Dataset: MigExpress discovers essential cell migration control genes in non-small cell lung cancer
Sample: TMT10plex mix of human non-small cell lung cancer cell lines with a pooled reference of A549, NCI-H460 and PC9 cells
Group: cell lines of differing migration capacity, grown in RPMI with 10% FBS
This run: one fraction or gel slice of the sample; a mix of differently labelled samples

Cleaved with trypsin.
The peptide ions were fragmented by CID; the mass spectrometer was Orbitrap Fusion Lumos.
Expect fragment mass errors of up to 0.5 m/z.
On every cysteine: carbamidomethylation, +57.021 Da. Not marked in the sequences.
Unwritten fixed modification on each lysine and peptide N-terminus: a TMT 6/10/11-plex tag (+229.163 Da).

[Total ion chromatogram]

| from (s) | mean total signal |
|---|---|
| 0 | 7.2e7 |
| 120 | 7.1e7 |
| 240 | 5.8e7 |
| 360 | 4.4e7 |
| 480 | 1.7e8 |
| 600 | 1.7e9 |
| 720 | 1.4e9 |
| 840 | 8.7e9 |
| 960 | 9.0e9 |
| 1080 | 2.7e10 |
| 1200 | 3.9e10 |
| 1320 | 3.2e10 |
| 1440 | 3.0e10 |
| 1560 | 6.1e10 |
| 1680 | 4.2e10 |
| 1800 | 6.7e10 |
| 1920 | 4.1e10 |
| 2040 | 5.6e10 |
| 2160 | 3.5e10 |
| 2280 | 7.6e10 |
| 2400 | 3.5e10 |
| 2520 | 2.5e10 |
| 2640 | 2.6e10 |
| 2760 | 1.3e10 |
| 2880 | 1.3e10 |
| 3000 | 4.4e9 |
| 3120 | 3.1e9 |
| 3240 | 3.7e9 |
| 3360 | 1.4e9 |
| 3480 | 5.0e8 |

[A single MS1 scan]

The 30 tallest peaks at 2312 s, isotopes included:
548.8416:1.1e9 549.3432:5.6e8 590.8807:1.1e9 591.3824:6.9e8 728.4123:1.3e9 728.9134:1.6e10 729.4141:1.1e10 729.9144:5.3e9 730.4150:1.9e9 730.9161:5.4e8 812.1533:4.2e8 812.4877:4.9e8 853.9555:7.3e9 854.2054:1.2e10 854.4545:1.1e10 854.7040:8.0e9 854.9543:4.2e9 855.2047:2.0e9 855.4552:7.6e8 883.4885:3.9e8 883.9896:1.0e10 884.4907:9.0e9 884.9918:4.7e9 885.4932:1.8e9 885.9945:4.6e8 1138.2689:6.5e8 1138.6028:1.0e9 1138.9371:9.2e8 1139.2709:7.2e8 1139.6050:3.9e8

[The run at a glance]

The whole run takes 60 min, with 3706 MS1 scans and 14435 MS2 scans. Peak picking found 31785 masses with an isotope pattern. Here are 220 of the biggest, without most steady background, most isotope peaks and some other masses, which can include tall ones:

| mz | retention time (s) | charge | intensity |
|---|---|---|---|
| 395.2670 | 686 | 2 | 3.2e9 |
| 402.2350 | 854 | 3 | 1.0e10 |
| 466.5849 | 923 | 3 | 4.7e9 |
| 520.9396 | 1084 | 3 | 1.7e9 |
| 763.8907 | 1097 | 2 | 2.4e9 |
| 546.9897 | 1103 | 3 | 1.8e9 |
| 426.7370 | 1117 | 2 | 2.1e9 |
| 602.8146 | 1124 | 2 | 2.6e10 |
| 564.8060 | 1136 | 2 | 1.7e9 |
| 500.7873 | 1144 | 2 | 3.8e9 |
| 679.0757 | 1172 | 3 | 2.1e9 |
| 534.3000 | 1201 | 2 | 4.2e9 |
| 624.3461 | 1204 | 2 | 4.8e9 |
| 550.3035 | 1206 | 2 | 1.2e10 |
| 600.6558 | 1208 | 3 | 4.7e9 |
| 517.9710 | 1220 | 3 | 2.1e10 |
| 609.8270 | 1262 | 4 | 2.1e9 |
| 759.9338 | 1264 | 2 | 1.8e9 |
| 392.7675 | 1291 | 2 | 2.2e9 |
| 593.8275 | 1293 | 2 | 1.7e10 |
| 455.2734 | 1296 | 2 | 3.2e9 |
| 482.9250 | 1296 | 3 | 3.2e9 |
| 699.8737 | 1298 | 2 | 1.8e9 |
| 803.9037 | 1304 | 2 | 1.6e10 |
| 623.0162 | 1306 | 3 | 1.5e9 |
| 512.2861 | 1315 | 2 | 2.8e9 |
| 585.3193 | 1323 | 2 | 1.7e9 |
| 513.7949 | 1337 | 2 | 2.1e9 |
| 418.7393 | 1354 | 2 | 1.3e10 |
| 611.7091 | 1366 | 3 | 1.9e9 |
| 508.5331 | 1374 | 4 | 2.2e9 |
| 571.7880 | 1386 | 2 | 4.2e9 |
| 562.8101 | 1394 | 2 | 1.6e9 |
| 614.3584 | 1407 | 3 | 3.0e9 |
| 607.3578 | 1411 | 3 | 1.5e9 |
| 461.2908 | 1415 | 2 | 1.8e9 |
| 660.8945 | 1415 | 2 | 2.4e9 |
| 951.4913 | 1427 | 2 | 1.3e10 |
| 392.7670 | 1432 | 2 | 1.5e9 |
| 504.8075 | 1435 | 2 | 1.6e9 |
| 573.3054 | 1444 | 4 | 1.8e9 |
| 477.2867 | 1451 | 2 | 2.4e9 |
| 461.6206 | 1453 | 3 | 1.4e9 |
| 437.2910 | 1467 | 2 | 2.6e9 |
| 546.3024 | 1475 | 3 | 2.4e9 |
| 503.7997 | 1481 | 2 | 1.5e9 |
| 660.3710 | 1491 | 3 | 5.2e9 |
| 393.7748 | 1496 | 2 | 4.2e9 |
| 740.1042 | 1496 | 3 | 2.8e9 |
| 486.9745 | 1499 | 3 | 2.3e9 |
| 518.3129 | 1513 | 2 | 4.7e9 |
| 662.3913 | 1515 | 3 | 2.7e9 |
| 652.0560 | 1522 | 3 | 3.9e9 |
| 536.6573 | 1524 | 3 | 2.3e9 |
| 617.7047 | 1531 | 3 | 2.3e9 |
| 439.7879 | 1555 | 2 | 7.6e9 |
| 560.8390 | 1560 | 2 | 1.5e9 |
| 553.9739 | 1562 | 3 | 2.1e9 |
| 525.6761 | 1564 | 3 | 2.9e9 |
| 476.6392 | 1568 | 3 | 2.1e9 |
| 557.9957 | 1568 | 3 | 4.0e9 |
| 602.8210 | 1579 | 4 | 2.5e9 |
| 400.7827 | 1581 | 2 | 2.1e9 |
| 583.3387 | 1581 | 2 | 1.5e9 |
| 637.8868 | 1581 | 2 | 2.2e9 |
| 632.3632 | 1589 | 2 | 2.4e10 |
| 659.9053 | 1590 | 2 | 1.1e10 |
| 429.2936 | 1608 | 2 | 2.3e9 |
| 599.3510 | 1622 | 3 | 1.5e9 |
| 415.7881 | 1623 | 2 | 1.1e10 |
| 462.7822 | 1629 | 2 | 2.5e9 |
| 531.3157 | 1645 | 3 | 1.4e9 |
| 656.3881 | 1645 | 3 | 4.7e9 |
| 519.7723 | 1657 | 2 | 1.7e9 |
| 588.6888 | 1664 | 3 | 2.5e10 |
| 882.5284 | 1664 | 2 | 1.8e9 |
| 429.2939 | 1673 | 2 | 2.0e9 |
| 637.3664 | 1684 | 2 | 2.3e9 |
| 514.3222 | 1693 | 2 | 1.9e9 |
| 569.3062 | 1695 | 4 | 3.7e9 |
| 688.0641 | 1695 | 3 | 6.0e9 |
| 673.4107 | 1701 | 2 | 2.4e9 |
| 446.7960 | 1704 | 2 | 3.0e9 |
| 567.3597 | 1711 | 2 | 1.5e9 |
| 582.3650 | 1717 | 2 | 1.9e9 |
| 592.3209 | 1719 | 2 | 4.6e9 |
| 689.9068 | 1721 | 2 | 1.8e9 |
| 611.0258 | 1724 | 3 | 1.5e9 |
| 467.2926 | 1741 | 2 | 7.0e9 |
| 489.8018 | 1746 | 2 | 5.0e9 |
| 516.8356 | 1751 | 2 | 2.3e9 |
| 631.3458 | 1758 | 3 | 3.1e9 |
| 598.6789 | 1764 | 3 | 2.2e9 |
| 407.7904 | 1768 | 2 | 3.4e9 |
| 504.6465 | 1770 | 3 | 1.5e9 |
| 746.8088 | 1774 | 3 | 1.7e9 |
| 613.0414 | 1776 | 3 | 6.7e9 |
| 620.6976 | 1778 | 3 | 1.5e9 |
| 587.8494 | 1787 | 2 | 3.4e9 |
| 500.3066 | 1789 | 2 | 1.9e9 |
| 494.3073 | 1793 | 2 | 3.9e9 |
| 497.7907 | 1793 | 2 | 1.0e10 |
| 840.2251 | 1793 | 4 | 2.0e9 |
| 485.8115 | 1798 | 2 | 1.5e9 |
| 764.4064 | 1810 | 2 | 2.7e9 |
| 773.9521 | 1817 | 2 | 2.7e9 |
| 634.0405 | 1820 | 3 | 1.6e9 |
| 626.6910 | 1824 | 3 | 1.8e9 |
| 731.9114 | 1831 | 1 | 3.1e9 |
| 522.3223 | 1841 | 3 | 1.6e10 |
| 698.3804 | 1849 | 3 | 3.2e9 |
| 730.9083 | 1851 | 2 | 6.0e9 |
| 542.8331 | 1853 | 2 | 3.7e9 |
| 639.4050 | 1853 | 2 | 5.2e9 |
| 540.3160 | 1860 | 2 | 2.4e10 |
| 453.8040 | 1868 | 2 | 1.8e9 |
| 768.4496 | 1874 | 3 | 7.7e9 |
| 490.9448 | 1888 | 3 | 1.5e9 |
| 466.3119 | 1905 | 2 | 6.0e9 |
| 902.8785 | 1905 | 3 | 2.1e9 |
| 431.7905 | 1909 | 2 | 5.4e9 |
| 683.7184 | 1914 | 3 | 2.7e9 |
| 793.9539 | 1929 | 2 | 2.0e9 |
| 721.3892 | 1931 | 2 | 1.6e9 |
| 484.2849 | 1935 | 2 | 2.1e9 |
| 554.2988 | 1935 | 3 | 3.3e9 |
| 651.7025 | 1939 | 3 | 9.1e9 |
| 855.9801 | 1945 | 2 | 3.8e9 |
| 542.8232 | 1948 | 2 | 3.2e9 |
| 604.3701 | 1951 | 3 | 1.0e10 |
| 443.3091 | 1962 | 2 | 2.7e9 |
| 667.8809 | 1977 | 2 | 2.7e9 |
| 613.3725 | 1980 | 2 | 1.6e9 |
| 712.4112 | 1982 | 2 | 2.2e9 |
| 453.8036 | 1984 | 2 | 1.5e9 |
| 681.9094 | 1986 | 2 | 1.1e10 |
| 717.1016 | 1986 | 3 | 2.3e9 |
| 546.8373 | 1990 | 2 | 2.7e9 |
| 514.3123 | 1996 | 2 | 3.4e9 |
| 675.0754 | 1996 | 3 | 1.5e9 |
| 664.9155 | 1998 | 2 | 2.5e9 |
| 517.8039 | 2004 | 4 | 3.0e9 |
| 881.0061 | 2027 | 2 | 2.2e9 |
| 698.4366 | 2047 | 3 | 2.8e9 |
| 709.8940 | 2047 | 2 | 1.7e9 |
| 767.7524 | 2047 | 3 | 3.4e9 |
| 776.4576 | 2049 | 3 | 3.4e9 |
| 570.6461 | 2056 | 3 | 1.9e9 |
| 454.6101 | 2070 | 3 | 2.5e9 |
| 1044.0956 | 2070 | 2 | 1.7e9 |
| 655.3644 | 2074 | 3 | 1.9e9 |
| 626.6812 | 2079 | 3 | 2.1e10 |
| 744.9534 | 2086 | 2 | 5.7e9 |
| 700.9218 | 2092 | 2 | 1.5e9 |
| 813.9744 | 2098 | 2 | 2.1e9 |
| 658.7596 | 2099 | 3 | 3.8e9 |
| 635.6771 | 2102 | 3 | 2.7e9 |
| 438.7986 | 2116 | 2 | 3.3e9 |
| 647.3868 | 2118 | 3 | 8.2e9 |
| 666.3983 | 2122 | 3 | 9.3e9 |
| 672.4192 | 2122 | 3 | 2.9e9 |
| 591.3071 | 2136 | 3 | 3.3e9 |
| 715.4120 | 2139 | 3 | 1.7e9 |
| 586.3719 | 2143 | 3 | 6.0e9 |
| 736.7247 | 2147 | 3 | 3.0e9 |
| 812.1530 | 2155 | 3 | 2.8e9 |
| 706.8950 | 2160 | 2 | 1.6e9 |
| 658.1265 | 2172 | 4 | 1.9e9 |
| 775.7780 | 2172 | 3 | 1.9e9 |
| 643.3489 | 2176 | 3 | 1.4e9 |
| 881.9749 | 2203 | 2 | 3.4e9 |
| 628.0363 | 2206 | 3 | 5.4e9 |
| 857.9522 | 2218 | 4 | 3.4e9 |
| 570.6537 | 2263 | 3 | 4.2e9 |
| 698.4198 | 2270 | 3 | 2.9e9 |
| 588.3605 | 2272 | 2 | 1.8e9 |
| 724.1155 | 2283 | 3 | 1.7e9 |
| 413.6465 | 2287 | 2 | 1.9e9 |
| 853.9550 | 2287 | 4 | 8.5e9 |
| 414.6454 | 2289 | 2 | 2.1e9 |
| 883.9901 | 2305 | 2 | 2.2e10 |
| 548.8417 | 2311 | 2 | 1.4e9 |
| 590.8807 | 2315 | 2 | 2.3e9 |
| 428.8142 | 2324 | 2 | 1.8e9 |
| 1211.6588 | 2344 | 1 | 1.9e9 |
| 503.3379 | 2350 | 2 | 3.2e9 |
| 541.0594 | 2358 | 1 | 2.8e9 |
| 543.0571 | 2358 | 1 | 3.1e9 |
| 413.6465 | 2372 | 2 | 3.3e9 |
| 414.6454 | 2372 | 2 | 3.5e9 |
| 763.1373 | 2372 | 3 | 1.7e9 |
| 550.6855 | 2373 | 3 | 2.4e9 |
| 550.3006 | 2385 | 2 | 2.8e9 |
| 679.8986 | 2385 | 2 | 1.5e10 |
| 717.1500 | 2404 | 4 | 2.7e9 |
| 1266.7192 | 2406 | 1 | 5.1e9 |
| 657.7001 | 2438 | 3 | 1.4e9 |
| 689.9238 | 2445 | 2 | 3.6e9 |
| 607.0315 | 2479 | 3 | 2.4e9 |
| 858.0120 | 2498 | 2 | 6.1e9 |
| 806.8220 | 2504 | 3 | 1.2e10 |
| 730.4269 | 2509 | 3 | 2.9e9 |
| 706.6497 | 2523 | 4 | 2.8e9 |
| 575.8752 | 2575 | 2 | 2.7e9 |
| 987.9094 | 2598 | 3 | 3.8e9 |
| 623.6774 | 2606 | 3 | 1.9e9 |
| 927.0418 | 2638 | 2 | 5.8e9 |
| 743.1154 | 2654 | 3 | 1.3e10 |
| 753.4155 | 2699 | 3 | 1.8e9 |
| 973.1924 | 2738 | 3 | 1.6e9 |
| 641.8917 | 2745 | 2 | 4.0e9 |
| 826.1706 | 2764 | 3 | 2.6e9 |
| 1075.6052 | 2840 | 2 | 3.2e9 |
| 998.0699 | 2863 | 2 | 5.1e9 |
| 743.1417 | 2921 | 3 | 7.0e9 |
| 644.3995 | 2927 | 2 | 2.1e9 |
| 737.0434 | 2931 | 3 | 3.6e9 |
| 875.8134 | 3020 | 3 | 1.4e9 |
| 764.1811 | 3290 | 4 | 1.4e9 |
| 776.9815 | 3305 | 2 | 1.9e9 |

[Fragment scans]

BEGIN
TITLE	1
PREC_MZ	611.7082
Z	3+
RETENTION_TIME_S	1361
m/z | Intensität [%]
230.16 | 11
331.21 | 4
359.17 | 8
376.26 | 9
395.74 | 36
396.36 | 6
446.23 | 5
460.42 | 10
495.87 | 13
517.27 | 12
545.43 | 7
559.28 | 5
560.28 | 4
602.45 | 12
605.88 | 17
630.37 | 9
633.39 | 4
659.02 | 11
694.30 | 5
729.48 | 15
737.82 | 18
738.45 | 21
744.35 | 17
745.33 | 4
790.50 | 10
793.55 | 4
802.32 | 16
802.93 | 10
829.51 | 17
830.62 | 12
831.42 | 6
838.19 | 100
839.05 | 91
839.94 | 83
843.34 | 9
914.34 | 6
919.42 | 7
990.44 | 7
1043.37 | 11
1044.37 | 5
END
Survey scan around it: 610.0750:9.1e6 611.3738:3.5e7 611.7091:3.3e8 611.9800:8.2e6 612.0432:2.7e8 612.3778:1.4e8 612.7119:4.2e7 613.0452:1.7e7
What each peak is: 376.26: y1 +K | 790.50: y3 +GK | 395.74: y3 2+ | 919.42: y4 +E | 460.42: y4 2+ | 495.87: y5 2+ +A | 545.43: y6 2+ +V | 602.45: y7 2+ +N | 659.02: y8 2+ +I | 694.30: y9 2+ +A | 738.45: y10 2+ +S | 359.17: b1 +E | 446.23: b2 +S | 517.27: b3 +A | 630.37: b4 +I | 744.35: b5 +N | 843.34: b6 +V | 914.34: b7 +A | 1043.37: b8 +E | 729.48: b10 2+ +GK | 331.21: a1 | 605.88: precursor-H2O 3+ | 745.33: b5 iso1 | 1044.37: b8 iso1
Top hit: ESAINVAEGKK
Match probability: 99%
Not ruled out: none
Protein: Stomatin-like protein 2, mitochondrial (STOML2, Q9UJZ1)

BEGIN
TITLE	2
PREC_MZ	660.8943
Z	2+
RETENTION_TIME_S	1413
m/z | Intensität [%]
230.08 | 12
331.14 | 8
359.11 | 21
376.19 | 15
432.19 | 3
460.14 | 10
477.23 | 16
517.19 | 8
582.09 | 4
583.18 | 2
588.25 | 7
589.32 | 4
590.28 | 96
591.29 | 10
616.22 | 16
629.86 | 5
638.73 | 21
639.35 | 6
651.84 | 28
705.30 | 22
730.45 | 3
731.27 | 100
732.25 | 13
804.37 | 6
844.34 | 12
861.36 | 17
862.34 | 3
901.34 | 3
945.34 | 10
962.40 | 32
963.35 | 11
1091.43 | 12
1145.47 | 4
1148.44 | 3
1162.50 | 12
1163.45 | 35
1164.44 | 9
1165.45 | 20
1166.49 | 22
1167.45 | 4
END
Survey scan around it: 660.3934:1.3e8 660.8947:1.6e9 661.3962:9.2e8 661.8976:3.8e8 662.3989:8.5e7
What each peak is: 376.19: y1 +K | 477.23: y2 +T | 590.28: y3 +L | 705.30: y4 +D | 804.37: y5 +V | 861.36: y6 +G | 962.40: y7 +T | 359.11: b1 +E | 460.14: b2 +T | 517.19: b3 +G | 616.22: b4 +V | 731.27: b5 +D | 844.34: b6 +L | 945.34: b7 +T | 331.14: a1 | 432.19: a2 | 588.25: a4 | 651.84: precursor-H2O 2+ | 591.29: y3 iso1 | 732.25: b5 iso1 | 862.34: y6 iso1 | 963.35: y7 iso1
Top hit: ETGVDLTK
Match probability: 99%
Not ruled out: none
Protein: Stress-70 protein, mitochondrial (HSPA9, P38646)

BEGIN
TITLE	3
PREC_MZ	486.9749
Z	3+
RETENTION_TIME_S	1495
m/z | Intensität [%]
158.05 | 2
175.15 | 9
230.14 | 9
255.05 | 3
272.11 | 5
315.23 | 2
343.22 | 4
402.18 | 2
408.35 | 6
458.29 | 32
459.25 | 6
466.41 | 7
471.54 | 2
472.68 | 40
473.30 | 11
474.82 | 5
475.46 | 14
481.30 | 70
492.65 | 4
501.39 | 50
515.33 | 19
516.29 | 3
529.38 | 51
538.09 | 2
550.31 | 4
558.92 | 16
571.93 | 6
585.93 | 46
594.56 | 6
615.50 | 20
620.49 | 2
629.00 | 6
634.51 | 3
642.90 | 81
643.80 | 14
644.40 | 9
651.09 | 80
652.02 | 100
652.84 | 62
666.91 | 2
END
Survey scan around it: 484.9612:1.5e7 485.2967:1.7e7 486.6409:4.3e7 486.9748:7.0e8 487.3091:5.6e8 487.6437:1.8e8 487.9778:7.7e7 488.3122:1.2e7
What each peak is: 175.15: y1 +R | 402.18: y3 +IN | 515.33: y4 +L | 644.40: y5 +E | 501.39: y6 2+ +K | 558.92: y7 2+ +D | 343.22: b1 +I | 458.29: b2 +D | 408.35: b3 2+ +K | 472.68: b4 2+ +E | 529.38: b5 2+ +L | 585.93: b6 2+ +I | 642.90: b7 2+ +N | 272.11: y2-NH3 | 315.23: a1 | 481.30: precursor-H2O 3+ | 459.25: b2 iso1 | 516.29: y4 iso1
Top hit: IDKELINR
Match probability: 99%
Not ruled out: none
Protein: Tryptophan--tRNA ligase, cytoplasmic (WARS1, P23381)

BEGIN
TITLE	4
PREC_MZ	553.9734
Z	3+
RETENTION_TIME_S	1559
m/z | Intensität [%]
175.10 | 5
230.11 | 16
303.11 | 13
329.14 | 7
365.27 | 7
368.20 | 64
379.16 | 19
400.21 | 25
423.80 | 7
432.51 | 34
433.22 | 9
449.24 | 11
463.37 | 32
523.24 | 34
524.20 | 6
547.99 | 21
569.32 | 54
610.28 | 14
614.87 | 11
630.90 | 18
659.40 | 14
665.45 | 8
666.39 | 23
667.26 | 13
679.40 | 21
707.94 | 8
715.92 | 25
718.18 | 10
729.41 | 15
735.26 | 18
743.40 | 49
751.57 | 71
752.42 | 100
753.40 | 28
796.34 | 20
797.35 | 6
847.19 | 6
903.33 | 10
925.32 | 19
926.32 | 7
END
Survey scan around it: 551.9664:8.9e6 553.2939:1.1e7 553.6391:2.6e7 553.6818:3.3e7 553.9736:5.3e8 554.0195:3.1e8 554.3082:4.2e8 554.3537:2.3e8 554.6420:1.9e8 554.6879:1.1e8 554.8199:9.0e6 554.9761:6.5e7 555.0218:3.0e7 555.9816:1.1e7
What each peak is: 175.10: y1 +R | 303.11: y3 +GA | 735.26: y6 +FRE | 368.20: y6 2+ | 432.51: y7 2+ +E | 630.90: y11 2+ | 666.39: y12 2+ +A | 329.14: b1 +V | 400.21: b2 +A | 610.28: b4 +PL | 796.34: b6 +GE | 925.32: b7 +E | 463.37: b7 2+ | 614.87: b9 2+ +FR | 679.40: b10 2+ +E | 707.94: b11 2+ +G | 743.40: b12 2+ +A | 847.19: y7-NH3 | 423.80: y7-H2O 2+ | 547.99: precursor-H2O 3+ | 797.35: b6 iso1 | 926.32: b7 iso1
Top hit: VAPLGEEFREGAR
Match probability: 99%
Not ruled out: none
Protein: Apolipoprotein A-I (APOA1, P15497, Bos taurus), a common contaminant

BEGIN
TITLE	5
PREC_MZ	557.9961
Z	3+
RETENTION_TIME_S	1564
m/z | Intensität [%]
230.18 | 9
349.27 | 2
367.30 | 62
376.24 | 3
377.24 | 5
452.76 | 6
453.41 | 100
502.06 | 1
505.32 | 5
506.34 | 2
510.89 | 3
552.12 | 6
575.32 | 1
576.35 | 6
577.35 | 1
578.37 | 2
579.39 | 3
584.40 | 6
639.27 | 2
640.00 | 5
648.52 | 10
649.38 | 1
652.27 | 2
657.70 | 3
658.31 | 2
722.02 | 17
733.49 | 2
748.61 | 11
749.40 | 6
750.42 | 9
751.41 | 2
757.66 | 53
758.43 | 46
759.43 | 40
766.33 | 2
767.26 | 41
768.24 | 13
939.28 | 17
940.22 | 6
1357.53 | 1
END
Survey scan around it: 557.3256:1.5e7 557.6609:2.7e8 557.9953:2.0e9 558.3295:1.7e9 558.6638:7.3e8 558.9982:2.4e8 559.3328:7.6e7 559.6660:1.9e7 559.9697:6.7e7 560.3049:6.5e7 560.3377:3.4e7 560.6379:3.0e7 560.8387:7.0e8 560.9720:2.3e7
What each peak is: 376.24: y1 +K | 733.49: y2 +K | 367.30: y2 2+ | 453.41: y4 2+ +GD | 510.89: y5 2+ +D | 584.40: y6 2+ +F | 648.52: y7 2+ +Q | 377.24: b1 +F | 505.32: b2 +Q | 652.27: b3 +F | 767.26: b4 +D | 939.28: b6 +GD | 639.27: y7-H2O 2+ | 750.42: b4-NH3 | 552.12: precursor-H2O 3+ | 506.34: b2 iso1 | 751.41: b4-NH3 iso1 | 768.24: b4 iso1 | 940.22: b6 iso1
Top hit: FQFDGDKK
Match probability: 99%
Not ruled out: none
Protein: 6-phosphogluconate dehydrogenase, decarboxylating (PGD, P52209)

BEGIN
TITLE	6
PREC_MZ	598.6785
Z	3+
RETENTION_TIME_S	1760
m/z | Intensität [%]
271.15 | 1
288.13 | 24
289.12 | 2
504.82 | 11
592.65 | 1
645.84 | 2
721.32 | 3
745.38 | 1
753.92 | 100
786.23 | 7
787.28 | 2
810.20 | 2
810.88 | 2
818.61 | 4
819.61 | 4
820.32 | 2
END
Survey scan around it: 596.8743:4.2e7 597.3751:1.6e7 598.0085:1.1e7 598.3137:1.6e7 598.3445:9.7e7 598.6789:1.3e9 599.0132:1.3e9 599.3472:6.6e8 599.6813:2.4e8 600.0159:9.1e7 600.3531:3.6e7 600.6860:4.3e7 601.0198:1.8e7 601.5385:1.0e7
What each peak is: 288.13: y2 +LR | 504.82: y6 2+ | 786.23: b5 | 753.92: b9 2+ | 787.28: b5 iso1
Top hit: EIAQDFKTDLR
Match probability: 90%
Not ruled out: none
Protein: Histone H3.3 (H3-3A, P84243) (or a close relative)

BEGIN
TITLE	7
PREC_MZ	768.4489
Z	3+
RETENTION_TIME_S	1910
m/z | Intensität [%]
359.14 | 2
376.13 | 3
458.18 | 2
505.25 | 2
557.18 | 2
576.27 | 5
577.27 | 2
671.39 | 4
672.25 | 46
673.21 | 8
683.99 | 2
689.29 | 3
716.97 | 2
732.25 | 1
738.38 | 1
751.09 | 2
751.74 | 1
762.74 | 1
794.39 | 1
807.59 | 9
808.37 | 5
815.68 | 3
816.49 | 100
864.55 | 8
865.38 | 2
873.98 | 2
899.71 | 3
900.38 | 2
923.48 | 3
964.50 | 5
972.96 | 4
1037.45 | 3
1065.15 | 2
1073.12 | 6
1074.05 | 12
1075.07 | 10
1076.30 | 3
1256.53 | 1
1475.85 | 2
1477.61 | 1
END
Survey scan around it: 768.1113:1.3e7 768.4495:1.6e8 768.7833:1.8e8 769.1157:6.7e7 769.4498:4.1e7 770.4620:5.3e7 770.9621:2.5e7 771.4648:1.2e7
What each peak is: 376.13: y1 +K | 505.25: y2 +E | 576.27: y3 +A | 689.29: y4 +L | 816.49: y10 2+ | 873.98: y11 2+ +D | 923.48: y12 2+ +V | 972.96: y13 2+ +V | 458.18: b2 +EV | 672.25: b4 +VD | 864.55: b11 2+ | 671.39: y4-H2O | 807.59: y10-H2O 2+ or b10 2+ | 577.27: y3 iso1 | 673.21: b4 iso1
Top hit: EVVDPTKCNLLAEK
Match probability: 99%
Not ruled out: none
Protein: Alpha-2-HS-glycoprotein (AHSG, P12763, Bos taurus), a common contaminant

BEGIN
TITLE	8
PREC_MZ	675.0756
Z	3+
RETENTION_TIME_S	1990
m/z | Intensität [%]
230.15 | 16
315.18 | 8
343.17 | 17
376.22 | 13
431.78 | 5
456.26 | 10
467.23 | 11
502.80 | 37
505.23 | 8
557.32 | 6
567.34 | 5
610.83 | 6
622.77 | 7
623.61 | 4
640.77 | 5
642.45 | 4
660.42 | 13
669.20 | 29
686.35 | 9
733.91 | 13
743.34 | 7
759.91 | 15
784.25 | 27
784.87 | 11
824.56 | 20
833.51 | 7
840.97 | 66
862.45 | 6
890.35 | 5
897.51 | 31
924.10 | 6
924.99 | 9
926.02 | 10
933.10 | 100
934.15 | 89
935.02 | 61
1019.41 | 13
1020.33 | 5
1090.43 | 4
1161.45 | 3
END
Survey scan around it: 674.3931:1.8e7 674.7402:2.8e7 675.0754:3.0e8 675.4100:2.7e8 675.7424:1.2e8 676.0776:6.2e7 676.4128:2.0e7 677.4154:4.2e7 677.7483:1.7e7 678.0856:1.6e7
What each peak is: 376.22: y1 +K | 505.23: y2 +E | 862.45: y3 +K | 431.78: y3 2+ | 467.23: y4 2+ +A | 502.80: y5 2+ +A | 567.34: y6 2+ +E | 640.77: y7 2+ +F | 733.91: y9 2+ +EG | 784.25: y10 2+ +T | 840.97: y11 2+ +I | 343.17: b1 +I | 456.26: b2 +I | 557.32: b3 +T | 686.35: b4 +E | 743.34: b5 +G | 890.35: b6 +F | 1019.41: b7 +E | 1090.43: b8 +A | 1161.45: b9 +A | 759.91: b10 2+ +K | 824.56: b11 2+ +E | 660.42: y8-H2O 2+ | 315.18: a1 | 1020.33: b7 iso1
Top hit: IITEGFEAAKEK
Match probability: 99%
Not ruled out: none
Protein: T-complex protein 1 subunit zeta (CCT6A, P40227)

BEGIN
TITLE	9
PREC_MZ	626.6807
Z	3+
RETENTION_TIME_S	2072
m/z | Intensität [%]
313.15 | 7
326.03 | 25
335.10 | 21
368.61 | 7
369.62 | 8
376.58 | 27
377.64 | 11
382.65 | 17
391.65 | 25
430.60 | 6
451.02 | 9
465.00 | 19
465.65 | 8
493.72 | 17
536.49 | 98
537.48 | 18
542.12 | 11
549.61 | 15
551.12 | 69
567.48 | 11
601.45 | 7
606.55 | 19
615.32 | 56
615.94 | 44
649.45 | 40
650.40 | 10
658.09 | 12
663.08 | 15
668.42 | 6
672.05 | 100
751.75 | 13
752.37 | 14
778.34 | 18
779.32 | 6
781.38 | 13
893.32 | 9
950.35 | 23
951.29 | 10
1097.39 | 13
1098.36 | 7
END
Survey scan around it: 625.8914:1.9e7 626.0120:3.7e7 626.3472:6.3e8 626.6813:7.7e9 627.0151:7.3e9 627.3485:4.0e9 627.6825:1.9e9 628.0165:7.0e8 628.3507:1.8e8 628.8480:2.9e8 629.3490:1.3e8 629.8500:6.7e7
What each peak is: 536.49: y2 +CK | 649.45: y3 +L | 778.34: y4 +E | 893.32: y5 +D | 950.35: y6 +G | 1097.39: y7 +F | 549.61: y7 2+ | 668.42: b4 | 335.10: b4 2+ | 391.65: b5 2+ +L | 465.00: b6 2+ +F | 493.72: b7 2+ +G | 551.12: b8 2+ +D | 615.32: b9 2+ +E | 672.05: b10 2+ +L | 752.37: b11 2+ +C | 781.38: b5 or y11 2+ | 537.48: y2 iso1 | 650.40: y3 iso1 | 779.32: y4 iso1 | 951.29: y6 iso1 | 1098.36: y7 iso1
Top hit: SLHTLFGDELCK
Match probability: 99%
Not ruled out: none
Protein: Albumin (ALB, P02769, Bos taurus), a common contaminant

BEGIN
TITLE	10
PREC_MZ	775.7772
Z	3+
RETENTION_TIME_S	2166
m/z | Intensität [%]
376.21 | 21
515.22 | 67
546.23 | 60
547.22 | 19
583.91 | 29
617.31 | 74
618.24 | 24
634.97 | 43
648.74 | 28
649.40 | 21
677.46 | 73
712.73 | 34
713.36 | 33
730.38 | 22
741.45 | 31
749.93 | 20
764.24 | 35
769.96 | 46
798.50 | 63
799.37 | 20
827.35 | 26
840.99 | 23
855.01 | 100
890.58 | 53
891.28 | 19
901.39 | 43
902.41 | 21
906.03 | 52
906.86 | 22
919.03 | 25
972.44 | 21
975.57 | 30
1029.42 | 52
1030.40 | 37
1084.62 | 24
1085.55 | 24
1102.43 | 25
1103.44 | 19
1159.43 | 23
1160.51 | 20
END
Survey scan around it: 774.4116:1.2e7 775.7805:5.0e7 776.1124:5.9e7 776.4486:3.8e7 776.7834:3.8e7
What each peak is: 376.21: y1 +K | 546.23: y3 +GL | 617.31: y4 +A | 730.38: y5 +L | 901.39: y7 +GN | 972.44: y8 +A | 1029.42: y9 +G | 583.91: y10 2+ +H | 749.93: y13 2+ +FQG | 906.03: y16 2+ +LQA | 827.35: b6 | 1102.43: b8 +FQ | 1159.43: b9 +G | 648.74: b10 2+ +H | 677.46: b11 2+ +G | 712.73: b12 2+ +A | 741.45: b13 2+ +G | 798.50: b14 2+ +N | 855.01: b15 2+ +L | 890.58: b16 2+ +A | 919.03: b17 2+ +G | 975.57: b18 2+ +L | 515.22: y9 2+ or b3 | 769.96: precursor-H2O 3+ | 547.22: y3 iso1 | 618.24: y4 iso1 | 902.41: y7 iso1 | 1030.40: y9 iso1 | 1103.44: b8 iso1 | 1160.51: b9 iso1
Top hit: IGDLQAFQGHGAGNLAGLK
Match probability: 99%
Not ruled out: none
Protein: Amino acid transporter heavy chain SLC3A2 (SLC3A2, P08195)

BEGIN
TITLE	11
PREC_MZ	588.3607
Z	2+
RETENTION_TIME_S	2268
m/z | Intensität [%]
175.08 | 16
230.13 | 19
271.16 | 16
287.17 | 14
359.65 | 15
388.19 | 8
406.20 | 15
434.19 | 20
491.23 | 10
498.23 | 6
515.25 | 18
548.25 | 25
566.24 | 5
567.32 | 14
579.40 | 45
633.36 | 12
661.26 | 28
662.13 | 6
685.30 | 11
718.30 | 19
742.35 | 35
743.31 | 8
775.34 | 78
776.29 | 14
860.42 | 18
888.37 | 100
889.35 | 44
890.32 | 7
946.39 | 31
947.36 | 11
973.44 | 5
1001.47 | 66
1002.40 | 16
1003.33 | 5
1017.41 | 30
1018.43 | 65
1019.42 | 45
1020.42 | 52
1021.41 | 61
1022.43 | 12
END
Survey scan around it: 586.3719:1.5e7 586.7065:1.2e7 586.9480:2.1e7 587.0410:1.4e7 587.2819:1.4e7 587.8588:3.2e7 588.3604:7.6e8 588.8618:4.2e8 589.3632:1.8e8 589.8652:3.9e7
What each peak is: 175.08: y1 +R | 515.25: y5 | 685.30: y7 +GI | 742.35: y8 +G | 287.17: b1 +G | 434.19: b2 +F | 491.23: b3 +G | 548.25: b4 +G | 661.26: b5 +I | 718.30: b6 +G | 775.34: b7 +G | 888.37: b8 +I | 1001.47: b9 +L | 271.16: y2-NH3 | 498.23: y5-NH3 | 406.20: a2 | 860.42: a8 | 973.44: a9 | 579.40: precursor-H2O 2+ | 662.13: b5 iso1 | 743.31: y8 iso1 | 776.29: b7 iso1 | 1002.40: b9 iso1
Top hit: GFGGIGGILR
Match probability: 99%
Not ruled out: none
Protein: Eukaryotic peptide chain release factor subunit 1 (ETF1, P62495)

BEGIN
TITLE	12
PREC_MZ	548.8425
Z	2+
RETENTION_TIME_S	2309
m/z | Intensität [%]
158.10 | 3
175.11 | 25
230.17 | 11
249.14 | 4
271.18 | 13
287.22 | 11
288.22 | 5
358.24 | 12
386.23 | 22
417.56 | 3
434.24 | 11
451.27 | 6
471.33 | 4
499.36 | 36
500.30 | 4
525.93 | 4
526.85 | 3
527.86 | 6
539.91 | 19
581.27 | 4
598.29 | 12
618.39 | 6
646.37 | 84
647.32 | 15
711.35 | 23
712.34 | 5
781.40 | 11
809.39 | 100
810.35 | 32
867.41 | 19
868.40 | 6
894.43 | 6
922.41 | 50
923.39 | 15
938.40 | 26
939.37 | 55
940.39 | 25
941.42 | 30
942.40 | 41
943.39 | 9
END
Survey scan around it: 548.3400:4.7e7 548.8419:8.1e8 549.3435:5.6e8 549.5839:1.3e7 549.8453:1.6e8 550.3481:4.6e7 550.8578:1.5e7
What each peak is: 175.11: y1 +R | 451.27: y3 +YL | 598.29: y4 +F | 711.35: y5 +I | 287.22: b1 +G | 386.23: b2 +V | 499.36: b3 +I | 646.37: b4 +F | 809.39: b5 +Y | 922.41: b6 +L | 158.10: y1-NH3 | 271.18: y2-NH3 | 434.24: y3-NH3 | 581.27: y4-NH3 | 358.24: a2 | 471.33: a3 | 618.39: a4 | 781.40: a5 | 894.43: a6 | 539.91: precursor-H2O 2+ | 500.30: b3 iso1 | 647.32: b4 iso1 | 712.34: y5 iso1 | 923.39: b6 iso1
Top hit: GVIFYLR
Match probability: 99%
Not ruled out: none
Protein: Apoptosis-inducing factor 1, mitochondrial (AIFM1, O95831)

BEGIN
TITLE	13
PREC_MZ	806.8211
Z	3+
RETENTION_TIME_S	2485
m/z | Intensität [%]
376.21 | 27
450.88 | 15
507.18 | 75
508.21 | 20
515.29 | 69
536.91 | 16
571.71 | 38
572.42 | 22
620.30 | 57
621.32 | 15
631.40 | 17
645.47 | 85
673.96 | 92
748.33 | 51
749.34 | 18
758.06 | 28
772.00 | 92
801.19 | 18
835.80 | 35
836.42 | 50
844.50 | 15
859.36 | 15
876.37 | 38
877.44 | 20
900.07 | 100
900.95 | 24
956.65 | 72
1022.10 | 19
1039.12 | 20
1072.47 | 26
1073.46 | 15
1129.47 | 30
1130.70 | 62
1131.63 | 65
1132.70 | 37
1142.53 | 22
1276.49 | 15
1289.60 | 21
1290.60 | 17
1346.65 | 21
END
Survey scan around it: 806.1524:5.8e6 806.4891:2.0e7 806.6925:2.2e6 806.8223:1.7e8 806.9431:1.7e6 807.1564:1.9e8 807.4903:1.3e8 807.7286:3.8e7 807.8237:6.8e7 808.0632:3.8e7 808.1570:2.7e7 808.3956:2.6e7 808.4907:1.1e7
What each peak is: 376.21: y1 +K | 507.18: y2 +M | 620.30: y3 +I | 748.33: y4 +Q | 876.37: y5 +Q | 1072.47: y7 +PV | 536.91: y7 2+ | 1129.47: y8 +G | 1276.49: y9 +F | 450.88: b4 2+ | 515.29: b5 2+ +E | 1142.53: b6 +I | 571.71: b6 2+ | 1289.60: b7 +F | 645.47: b7 2+ | 1346.65: b8 +G | 673.96: b8 2+ | 772.00: b10 2+ +PV | 836.42: b11 2+ +Q | 900.07: b12 2+ +Q | 956.65: b13 2+ +I | 1022.10: b14 2+ +M | 859.36: y5-NH3 | 508.21: y2 iso1 | 621.32: y3 iso1 | 749.34: y4 iso1 | 877.44: y5 iso1 | 1073.46: y7 iso1 | 1290.60: b7 iso1
Top hit: IAKEEIFGPVQQIMK
Match probability: 99%
Not ruled out: none
Protein: Aldehyde dehydrogenase 1A1 (ALDH1A1, P00352)

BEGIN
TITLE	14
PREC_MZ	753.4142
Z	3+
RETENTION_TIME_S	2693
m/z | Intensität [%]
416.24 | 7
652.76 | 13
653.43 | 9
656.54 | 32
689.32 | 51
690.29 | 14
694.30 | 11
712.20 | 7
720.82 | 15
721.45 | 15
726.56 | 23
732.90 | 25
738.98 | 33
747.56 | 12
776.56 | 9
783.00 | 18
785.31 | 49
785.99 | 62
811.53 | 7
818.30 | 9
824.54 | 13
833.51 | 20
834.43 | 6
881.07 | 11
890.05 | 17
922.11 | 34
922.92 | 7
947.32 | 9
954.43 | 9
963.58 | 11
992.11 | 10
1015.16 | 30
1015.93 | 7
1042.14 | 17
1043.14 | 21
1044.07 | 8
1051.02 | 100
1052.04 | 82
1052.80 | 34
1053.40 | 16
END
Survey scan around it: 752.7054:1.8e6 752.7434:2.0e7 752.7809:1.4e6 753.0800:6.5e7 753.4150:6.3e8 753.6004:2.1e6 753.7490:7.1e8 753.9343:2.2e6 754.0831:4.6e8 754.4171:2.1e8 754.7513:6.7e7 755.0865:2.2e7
What each peak is: 694.30: y6 | 656.54: y9 2+ +KFI | 720.82: y10 2+ +E | 785.31: y11 2+ +E | 922.11: y14 2+ +GTD | 416.24: b1 +W | 689.32: b4 +GTD | 818.30: b5 +E | 947.32: b6 +E | 652.76: b7 2+ +K | 726.56: b8 2+ +F | 783.00: b9 2+ +I | 833.51: b10 2+ +T | 890.05: b11 2+ +I | 963.58: b12 2+ +F | 992.11: b13 2+ +G | 712.20: y10-H2O 2+ | 776.56: y11-H2O 2+ | 824.54: b10-H2O 2+ | 881.07: b11-H2O 2+ | 954.43: y8 or b12-H2O 2+ | 747.56: precursor-H2O 3+ | 690.29: b4 iso1
Top hit: WGTDEEKFITIFGTR
Match probability: 99%
Not ruled out: none
Protein: Annexin A5 (ANXA5, P08758)

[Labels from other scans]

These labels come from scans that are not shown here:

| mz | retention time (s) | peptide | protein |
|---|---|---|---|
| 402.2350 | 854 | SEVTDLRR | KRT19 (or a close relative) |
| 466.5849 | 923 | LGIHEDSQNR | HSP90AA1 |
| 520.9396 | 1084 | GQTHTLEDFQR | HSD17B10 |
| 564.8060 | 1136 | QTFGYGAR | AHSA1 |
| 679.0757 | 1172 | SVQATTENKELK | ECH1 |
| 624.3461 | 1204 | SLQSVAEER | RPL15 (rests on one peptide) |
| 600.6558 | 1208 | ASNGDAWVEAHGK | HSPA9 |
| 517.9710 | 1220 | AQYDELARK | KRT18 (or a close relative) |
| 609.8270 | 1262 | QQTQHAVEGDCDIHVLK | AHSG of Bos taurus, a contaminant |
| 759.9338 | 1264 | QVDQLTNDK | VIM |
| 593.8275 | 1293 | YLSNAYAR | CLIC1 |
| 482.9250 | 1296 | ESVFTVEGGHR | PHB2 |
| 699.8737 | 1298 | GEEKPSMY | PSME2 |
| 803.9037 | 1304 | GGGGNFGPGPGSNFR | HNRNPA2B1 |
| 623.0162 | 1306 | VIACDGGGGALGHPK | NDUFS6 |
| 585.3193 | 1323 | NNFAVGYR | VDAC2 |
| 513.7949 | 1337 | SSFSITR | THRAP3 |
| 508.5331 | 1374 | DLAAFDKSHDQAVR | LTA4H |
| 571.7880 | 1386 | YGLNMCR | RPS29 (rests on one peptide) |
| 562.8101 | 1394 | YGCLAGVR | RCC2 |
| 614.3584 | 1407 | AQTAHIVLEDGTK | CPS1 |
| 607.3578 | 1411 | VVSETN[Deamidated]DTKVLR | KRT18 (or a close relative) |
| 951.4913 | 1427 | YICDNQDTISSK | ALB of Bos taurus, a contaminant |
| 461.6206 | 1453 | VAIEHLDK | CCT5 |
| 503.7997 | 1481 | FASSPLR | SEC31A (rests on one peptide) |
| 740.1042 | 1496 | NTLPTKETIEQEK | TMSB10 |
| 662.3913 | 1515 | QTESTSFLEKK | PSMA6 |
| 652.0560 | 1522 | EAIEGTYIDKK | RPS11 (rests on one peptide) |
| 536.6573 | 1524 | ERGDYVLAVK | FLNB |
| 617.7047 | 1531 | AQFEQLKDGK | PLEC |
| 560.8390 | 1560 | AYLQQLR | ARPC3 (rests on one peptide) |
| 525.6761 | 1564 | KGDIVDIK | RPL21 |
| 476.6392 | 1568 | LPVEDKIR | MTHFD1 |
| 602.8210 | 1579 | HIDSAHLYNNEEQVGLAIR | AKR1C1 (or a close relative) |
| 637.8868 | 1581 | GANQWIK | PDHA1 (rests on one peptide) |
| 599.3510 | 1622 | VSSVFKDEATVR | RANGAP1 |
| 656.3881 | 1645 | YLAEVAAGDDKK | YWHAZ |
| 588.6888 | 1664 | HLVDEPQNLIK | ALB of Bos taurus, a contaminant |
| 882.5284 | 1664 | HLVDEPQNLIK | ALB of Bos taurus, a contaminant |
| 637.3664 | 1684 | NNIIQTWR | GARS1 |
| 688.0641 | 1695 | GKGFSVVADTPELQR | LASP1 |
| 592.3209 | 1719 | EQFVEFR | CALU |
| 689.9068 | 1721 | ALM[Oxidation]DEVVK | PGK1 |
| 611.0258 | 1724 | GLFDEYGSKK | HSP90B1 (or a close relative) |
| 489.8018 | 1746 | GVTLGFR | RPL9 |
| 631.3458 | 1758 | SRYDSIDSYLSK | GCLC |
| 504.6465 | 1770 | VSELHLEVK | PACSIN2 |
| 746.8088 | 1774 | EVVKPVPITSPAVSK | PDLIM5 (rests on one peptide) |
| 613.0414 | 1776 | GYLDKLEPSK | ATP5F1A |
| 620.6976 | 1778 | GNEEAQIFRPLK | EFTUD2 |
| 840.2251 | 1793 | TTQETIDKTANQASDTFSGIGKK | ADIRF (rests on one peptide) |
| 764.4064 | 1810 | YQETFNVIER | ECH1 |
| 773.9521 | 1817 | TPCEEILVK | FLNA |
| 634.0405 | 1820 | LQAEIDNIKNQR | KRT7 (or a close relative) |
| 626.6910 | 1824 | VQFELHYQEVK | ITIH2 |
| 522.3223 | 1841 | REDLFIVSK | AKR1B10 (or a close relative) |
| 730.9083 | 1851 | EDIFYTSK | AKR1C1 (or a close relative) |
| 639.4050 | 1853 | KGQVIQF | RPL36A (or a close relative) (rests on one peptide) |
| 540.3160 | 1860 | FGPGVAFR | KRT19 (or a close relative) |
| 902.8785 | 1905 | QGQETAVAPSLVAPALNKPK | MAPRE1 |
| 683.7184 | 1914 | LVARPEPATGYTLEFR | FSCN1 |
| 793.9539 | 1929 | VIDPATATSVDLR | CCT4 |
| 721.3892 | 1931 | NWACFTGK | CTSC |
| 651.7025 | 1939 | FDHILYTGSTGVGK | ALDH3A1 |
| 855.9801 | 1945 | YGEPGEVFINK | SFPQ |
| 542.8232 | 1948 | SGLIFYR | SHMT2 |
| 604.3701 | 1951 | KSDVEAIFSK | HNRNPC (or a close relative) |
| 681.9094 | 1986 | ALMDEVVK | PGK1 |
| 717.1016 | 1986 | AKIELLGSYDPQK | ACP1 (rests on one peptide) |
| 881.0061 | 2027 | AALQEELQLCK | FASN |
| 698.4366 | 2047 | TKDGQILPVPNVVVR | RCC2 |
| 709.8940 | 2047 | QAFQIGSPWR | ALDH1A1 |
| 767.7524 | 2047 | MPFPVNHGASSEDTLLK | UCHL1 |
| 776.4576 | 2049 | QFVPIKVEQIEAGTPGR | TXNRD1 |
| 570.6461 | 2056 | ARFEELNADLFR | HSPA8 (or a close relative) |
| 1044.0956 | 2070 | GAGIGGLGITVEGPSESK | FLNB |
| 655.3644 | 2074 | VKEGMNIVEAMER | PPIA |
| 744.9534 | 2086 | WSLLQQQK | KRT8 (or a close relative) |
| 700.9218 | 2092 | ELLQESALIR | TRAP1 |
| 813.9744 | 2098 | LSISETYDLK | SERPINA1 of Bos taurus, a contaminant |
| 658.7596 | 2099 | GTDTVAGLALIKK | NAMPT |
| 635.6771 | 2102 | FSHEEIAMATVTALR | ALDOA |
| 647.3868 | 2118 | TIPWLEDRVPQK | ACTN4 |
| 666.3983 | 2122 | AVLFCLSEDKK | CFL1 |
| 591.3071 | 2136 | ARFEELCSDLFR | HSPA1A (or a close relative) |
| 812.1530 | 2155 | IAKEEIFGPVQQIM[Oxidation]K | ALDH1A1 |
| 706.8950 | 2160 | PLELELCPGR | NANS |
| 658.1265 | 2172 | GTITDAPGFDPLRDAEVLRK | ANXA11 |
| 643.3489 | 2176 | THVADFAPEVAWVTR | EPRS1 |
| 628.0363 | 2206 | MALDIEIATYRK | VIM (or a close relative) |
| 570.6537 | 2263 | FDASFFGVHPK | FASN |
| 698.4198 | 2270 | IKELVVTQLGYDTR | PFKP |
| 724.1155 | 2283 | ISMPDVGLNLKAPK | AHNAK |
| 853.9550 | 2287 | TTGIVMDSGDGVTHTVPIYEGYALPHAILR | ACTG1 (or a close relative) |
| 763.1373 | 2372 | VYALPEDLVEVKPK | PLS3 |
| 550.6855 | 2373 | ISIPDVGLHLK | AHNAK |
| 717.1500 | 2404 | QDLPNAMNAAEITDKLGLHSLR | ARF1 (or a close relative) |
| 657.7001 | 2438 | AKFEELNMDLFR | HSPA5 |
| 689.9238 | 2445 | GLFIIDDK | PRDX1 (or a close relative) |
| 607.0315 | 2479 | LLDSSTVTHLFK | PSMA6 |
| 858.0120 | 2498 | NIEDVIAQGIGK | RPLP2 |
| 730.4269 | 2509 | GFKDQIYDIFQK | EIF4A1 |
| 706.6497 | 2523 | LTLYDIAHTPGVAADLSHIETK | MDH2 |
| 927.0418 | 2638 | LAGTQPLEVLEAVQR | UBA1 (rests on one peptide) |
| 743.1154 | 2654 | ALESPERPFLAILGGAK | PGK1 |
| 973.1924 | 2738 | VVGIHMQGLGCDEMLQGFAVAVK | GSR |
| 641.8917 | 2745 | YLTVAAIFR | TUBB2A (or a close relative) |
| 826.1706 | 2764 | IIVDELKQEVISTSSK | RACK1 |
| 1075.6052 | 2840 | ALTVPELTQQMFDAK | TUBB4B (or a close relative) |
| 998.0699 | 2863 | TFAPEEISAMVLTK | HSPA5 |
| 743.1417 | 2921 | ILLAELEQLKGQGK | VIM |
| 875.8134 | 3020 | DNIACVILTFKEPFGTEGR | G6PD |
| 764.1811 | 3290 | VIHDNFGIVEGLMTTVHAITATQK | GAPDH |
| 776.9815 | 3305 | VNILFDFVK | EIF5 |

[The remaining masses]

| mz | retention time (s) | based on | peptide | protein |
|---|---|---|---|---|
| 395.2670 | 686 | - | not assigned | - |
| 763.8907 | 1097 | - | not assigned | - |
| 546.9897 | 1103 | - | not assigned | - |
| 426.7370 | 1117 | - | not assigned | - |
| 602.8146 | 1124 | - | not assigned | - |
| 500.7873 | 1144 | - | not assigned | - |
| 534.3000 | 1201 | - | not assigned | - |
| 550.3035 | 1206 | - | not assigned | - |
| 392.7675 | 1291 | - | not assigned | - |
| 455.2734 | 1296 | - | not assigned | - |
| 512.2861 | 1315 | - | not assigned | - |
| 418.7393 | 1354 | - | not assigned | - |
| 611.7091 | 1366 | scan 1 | ESAINVAEGKK | STOML2 |
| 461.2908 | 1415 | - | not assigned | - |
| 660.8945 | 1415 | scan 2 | ETGVDLTK | HSPA9 |
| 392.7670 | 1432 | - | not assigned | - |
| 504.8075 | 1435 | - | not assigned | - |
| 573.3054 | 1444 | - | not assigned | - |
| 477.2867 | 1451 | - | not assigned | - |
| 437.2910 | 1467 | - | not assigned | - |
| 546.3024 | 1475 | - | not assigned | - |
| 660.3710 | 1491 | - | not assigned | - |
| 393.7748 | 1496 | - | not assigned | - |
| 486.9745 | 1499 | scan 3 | IDKELINR | WARS1 |
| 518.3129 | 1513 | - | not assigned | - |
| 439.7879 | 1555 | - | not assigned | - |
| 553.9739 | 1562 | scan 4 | VAPLGEEFREGAR | APOA1 of Bos taurus, a contaminant |
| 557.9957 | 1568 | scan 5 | FQFDGDKK | PGD |
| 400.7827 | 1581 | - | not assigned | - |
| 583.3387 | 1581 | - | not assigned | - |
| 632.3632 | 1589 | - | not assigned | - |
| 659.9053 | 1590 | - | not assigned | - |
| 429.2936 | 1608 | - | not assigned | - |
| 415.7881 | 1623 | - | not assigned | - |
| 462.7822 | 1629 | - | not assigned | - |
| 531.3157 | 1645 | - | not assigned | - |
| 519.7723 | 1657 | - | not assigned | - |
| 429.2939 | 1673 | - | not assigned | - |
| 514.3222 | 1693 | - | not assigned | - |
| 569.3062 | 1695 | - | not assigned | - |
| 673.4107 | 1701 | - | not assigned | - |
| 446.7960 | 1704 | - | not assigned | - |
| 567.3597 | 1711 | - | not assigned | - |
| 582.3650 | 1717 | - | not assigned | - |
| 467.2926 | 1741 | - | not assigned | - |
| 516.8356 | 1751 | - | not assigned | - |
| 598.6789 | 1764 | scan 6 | EIAQDFKTDLR | H3-3A (or a close relative) |
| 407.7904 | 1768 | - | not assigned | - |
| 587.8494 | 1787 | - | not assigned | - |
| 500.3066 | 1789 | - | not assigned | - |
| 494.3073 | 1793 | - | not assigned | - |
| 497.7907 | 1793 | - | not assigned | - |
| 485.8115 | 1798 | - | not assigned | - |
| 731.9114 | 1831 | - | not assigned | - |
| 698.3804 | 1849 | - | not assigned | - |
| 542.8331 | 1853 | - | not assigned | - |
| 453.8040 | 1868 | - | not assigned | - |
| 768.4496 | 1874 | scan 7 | EVVDPTKCNLLAEK | AHSG of Bos taurus, a contaminant |
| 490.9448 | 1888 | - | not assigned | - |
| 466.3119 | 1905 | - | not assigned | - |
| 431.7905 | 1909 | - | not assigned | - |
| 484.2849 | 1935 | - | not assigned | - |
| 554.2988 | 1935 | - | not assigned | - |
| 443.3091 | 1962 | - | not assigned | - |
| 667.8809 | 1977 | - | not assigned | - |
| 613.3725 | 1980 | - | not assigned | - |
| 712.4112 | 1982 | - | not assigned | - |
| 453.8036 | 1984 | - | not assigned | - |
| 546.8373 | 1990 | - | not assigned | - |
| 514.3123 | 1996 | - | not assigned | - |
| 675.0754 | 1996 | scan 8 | IITEGFEAAKEK | CCT6A |
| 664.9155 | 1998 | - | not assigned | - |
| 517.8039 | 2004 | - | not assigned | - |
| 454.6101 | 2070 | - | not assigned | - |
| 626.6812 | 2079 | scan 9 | SLHTLFGDELCK | ALB of Bos taurus, a contaminant |
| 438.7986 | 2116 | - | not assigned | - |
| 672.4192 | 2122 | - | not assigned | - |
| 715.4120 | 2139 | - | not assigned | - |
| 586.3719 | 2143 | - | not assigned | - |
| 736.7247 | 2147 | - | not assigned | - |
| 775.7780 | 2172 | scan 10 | IGDLQAFQGHGAGNLAGLK | SLC3A2 |
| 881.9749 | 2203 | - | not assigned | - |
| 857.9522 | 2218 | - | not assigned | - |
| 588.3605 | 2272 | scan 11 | GFGGIGGILR | ETF1 |
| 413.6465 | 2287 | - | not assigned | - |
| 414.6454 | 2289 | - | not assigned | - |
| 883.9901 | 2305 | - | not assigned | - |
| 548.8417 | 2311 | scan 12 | GVIFYLR | AIFM1 |
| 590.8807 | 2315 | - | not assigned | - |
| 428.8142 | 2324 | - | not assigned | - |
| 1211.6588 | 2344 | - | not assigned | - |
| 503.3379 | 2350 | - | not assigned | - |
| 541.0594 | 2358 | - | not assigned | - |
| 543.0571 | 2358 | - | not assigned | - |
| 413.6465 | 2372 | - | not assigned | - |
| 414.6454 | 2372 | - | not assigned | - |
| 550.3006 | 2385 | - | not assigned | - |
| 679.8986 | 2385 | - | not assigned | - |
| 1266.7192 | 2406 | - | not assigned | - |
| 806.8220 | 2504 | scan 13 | IAKEEIFGPVQQIMK | ALDH1A1 |
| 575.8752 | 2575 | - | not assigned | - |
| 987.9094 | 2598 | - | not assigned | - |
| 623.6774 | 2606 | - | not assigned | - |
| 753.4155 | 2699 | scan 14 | WGTDEEKFITIFGTR | ANXA5 |
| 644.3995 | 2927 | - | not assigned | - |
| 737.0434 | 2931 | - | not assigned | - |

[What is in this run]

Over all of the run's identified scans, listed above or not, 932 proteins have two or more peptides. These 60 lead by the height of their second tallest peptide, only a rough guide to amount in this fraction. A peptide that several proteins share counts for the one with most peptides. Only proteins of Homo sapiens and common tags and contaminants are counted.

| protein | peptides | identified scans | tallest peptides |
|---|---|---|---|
| Albumin (ALB, P02769, Bos taurus), a common contaminant | 18 | 50 | 2.5e10 2.1e10 1.3e10 |
| Phosphoglycerate kinase 1 (PGK1, P00558) | 8 | 18 | 1.3e10 1.1e10 6.0e8 |
| Keratin, type I cytoskeletal 19 (KRT19, P08727) | 6 | 14 | 2.4e10 1.0e10 3.2e8 |
| Actin, cytoplasmic 2 (ACTG1, P63261) (or a close relative) | 20 | 70 | 1.8e10 8.5e9 2.6e9 |
| Vimentin (VIM, P08670) | 11 | 19 | 7.0e9 5.4e9 1.8e9 |
| Endoplasmic reticulum chaperone BiP (HSPA5, P11021) | 7 | 18 | 5.1e9 5.0e9 1.4e9 |
| Heat shock 70 kDa protein 1A (HSPA1A, P0DMV8) | 5 | 8 | 1.0e10 3.3e9 1.4e9 |
| Peroxiredoxin-1 (PRDX1, Q06830) | 4 | 7 | 3.6e9 2.8e9 3.2e8 |
| Aldo-keto reductase family 1 member C1 (AKR1C1, Q04828) (or a close relative) | 4 | 7 | 6.0e9 2.5e9 6.4e7 |
| Stress-70 protein, mitochondrial (HSPA9, P38646) | 6 | 13 | 4.7e9 2.4e9 1.1e9 |
| Proteasome subunit alpha type-6 (PSMA6, P60900) | 4 | 6 | 2.7e9 2.4e9 1.5e8 |
| Fatty acid synthase (FASN, P49327) | 6 | 7 | 4.2e9 2.2e9 4.2e8 |
| Alpha-2-HS-glycoprotein (AHSG, P12763, Bos taurus), a common contaminant | 4 | 9 | 7.7e9 2.1e9 1.3e8 |
| Delta(3,5)-Delta(2,4)-dienoyl-CoA isomerase, mitochondrial (ECH1, Q13011) | 3 | 4 | 2.7e9 2.1e9 6.6e7 |
| Neuroblast differentiation-associated protein AHNAK (AHNAK, Q09666) | 22 | 30 | 2.4e9 1.9e9 1.7e9 |
| Aldehyde dehydrogenase 1A1 (ALDH1A1, P00352) | 12 | 34 | 1.2e10 1.7e9 1.2e9 |
| Filamin-B (FLNB, O75369) | 15 | 18 | 2.3e9 1.7e9 3.3e8 |
| Protein RCC2 (RCC2, Q9P258) | 3 | 5 | 2.8e9 1.6e9 1.0e7 |
| Keratin, type I cytoskeletal 18 (KRT18, P05783) | 10 | 14 | 2.1e10 1.5e9 2.8e8 |
| Glyceraldehyde-3-phosphate dehydrogenase (GAPDH, P04406) | 11 | 57 | 3.4e10 1.4e9 1.0e9 |
| Clathrin heavy chain 1 (CLTC, Q00610) | 13 | 16 | 1.9e9 1.2e9 1.6e8 |
| Apolipoprotein A-I (APOA1, P15497, Bos taurus), a common contaminant | 3 | 5 | 2.1e9 1.2e9 1.3e8 |
| Transketolase (TKT, P29401) | 10 | 13 | 3.9e9 1.1e9 4.6e8 |
| Pyruvate kinase PKM (PKM, P14618) | 8 | 13 | 3.2e9 1.1e9 9.7e8 |
| Keratin, type II cytoskeletal 7 (KRT7, P08729) | 6 | 9 | 1.6e9 1.1e9 9.4e8 |
| Ezrin (EZR, P15311) | 5 | 8 | 1.1e9 1.0e9 4.7e8 |
| NADH dehydrogenase [ubiquinone] iron-sulfur protein 6, mitochondrial (NDUFS6, O75380) | 2 | 4 | 1.5e9 1.0e9 |
| Isoleucine--tRNA ligase, cytoplasmic (IARS1, P41252) | 3 | 4 | 1.0e9 9.9e8 1.0e7 |
| Plastin-3 (PLS3, P13797) | 4 | 10 | 1.7e9 9.8e8 6.8e8 |
| Aldehyde dehydrogenase, dimeric NADP-preferring (ALDH3A1, P30838) | 4 | 7 | 9.1e9 9.5e8 8.2e7 |
| Annexin A2 (ANXA2, P07355) | 5 | 9 | 1.4e9 9.0e8 7.7e8 |
| Endoplasmin (HSP90B1, P14625) | 8 | 11 | 1.5e9 8.8e8 5.0e8 |
| Prelamin-A/C (LMNA, P02545) | 15 | 21 | 9.0e8 8.7e8 4.0e8 |
| Apoptosis-inducing factor 1, mitochondrial (AIFM1, O95831) | 4 | 4 | 1.4e9 8.7e8 6.5e7 |
| Large ribosomal subunit protein uL4 (RPL4, P36578) | 3 | 4 | 9.5e8 8.2e8 4.3e8 |
| Small ribosomal subunit protein RACK1 (RACK1, P63244) | 6 | 9 | 2.6e9 8.0e8 4.4e8 |
| Microtubule-associated protein 1B (MAP1B, P46821) | 8 | 10 | 7.8e8 7.7e8 1.5e8 |
| Isocitrate dehydrogenase [NADP], mitochondrial (IDH2, P48735) | 5 | 7 | 2.4e9 7.7e8 6.1e8 |
| Heat shock protein HSP 90-alpha (HSP90AA1, P07900) | 5 | 7 | 4.7e9 7.6e8 1.8e8 |
| Coatomer subunit alpha (COPA, P53621) | 7 | 8 | 1.4e9 7.5e8 1.1e8 |
| Annexin A5 (ANXA5, P08758) | 5 | 8 | 1.8e9 7.4e8 6.8e8 |
| Myosin-9 (MYH9, P35579) | 10 | 13 | 7.6e8 7.3e8 2.9e8 |
| Aldo-keto reductase family 1 member B10 (AKR1B10, O60218) (or a close relative) | 6 | 17 | 1.6e10 7.2e8 1.5e8 |
| Puromycin-sensitive aminopeptidase (NPEPPS, P55786) | 4 | 7 | 7.2e8 7.1e8 1.7e7 |
| T-complex protein 1 subunit beta (CCT2, P78371) | 7 | 15 | 4.0e9 6.6e8 6.4e8 |
| 6-phosphogluconate dehydrogenase, decarboxylating (PGD, P52209) | 4 | 7 | 4.0e9 6.5e8 2.6e8 |
| Glucose-6-phosphate 1-dehydrogenase (G6PD, P11413) | 6 | 10 | 1.4e9 5.8e8 1.6e8 |
| ATP-dependent 6-phosphofructokinase, platelet type (PFKP, Q01813) | 4 | 7 | 2.9e9 5.8e8 1.2e7 |
| Plectin (PLEC, Q15149) | 21 | 26 | 2.3e9 5.7e8 3.9e8 |
| T-complex protein 1 subunit epsilon (CCT5, P48643) | 4 | 12 | 1.4e9 5.6e8 2.4e8 |
| Peptidyl-prolyl cis-trans isomerase A (PPIA, P62937) | 4 | 10 | 1.9e9 5.6e8 1.3e8 |
| Heterogeneous nuclear ribonucleoprotein M (HNRNPM, P52272) | 4 | 9 | 8.3e8 5.6e8 3.1e8 |
| Protein-glutamine gamma-glutamyltransferase 2 (TGM2, P21980) | 5 | 13 | 1.4e9 5.5e8 2.9e8 |
| Heat shock 70 kDa protein 4 (HSPA4, P34932) | 6 | 8 | 6.7e8 5.5e8 6.6e7 |
| C-terminal-binding protein 1 (CTBP1, Q13363) | 3 | 4 | 5.4e8 5.4e8 1.3e8 |
| 3-hydroxyacyl-CoA dehydrogenase type-2 (HSD17B10, Q99714) | 2 | 4 | 1.7e9 5.4e8 |
| Dipeptidyl peptidase 1 (CTSC, P53634) | 2 | 2 | 1.6e9 5.4e8 |
| Protein disulfide-isomerase A4 (PDIA4, P13667) | 5 | 8 | 8.5e8 5.2e8 1.3e8 |
| Calpain small subunit 1 (CAPNS1, P04632) | 4 | 8 | 1.2e9 5.2e8 8.0e7 |
| Annexin A6 (ANXA6, P08133) | 6 | 7 | 1.1e9 4.9e8 4.0e7 |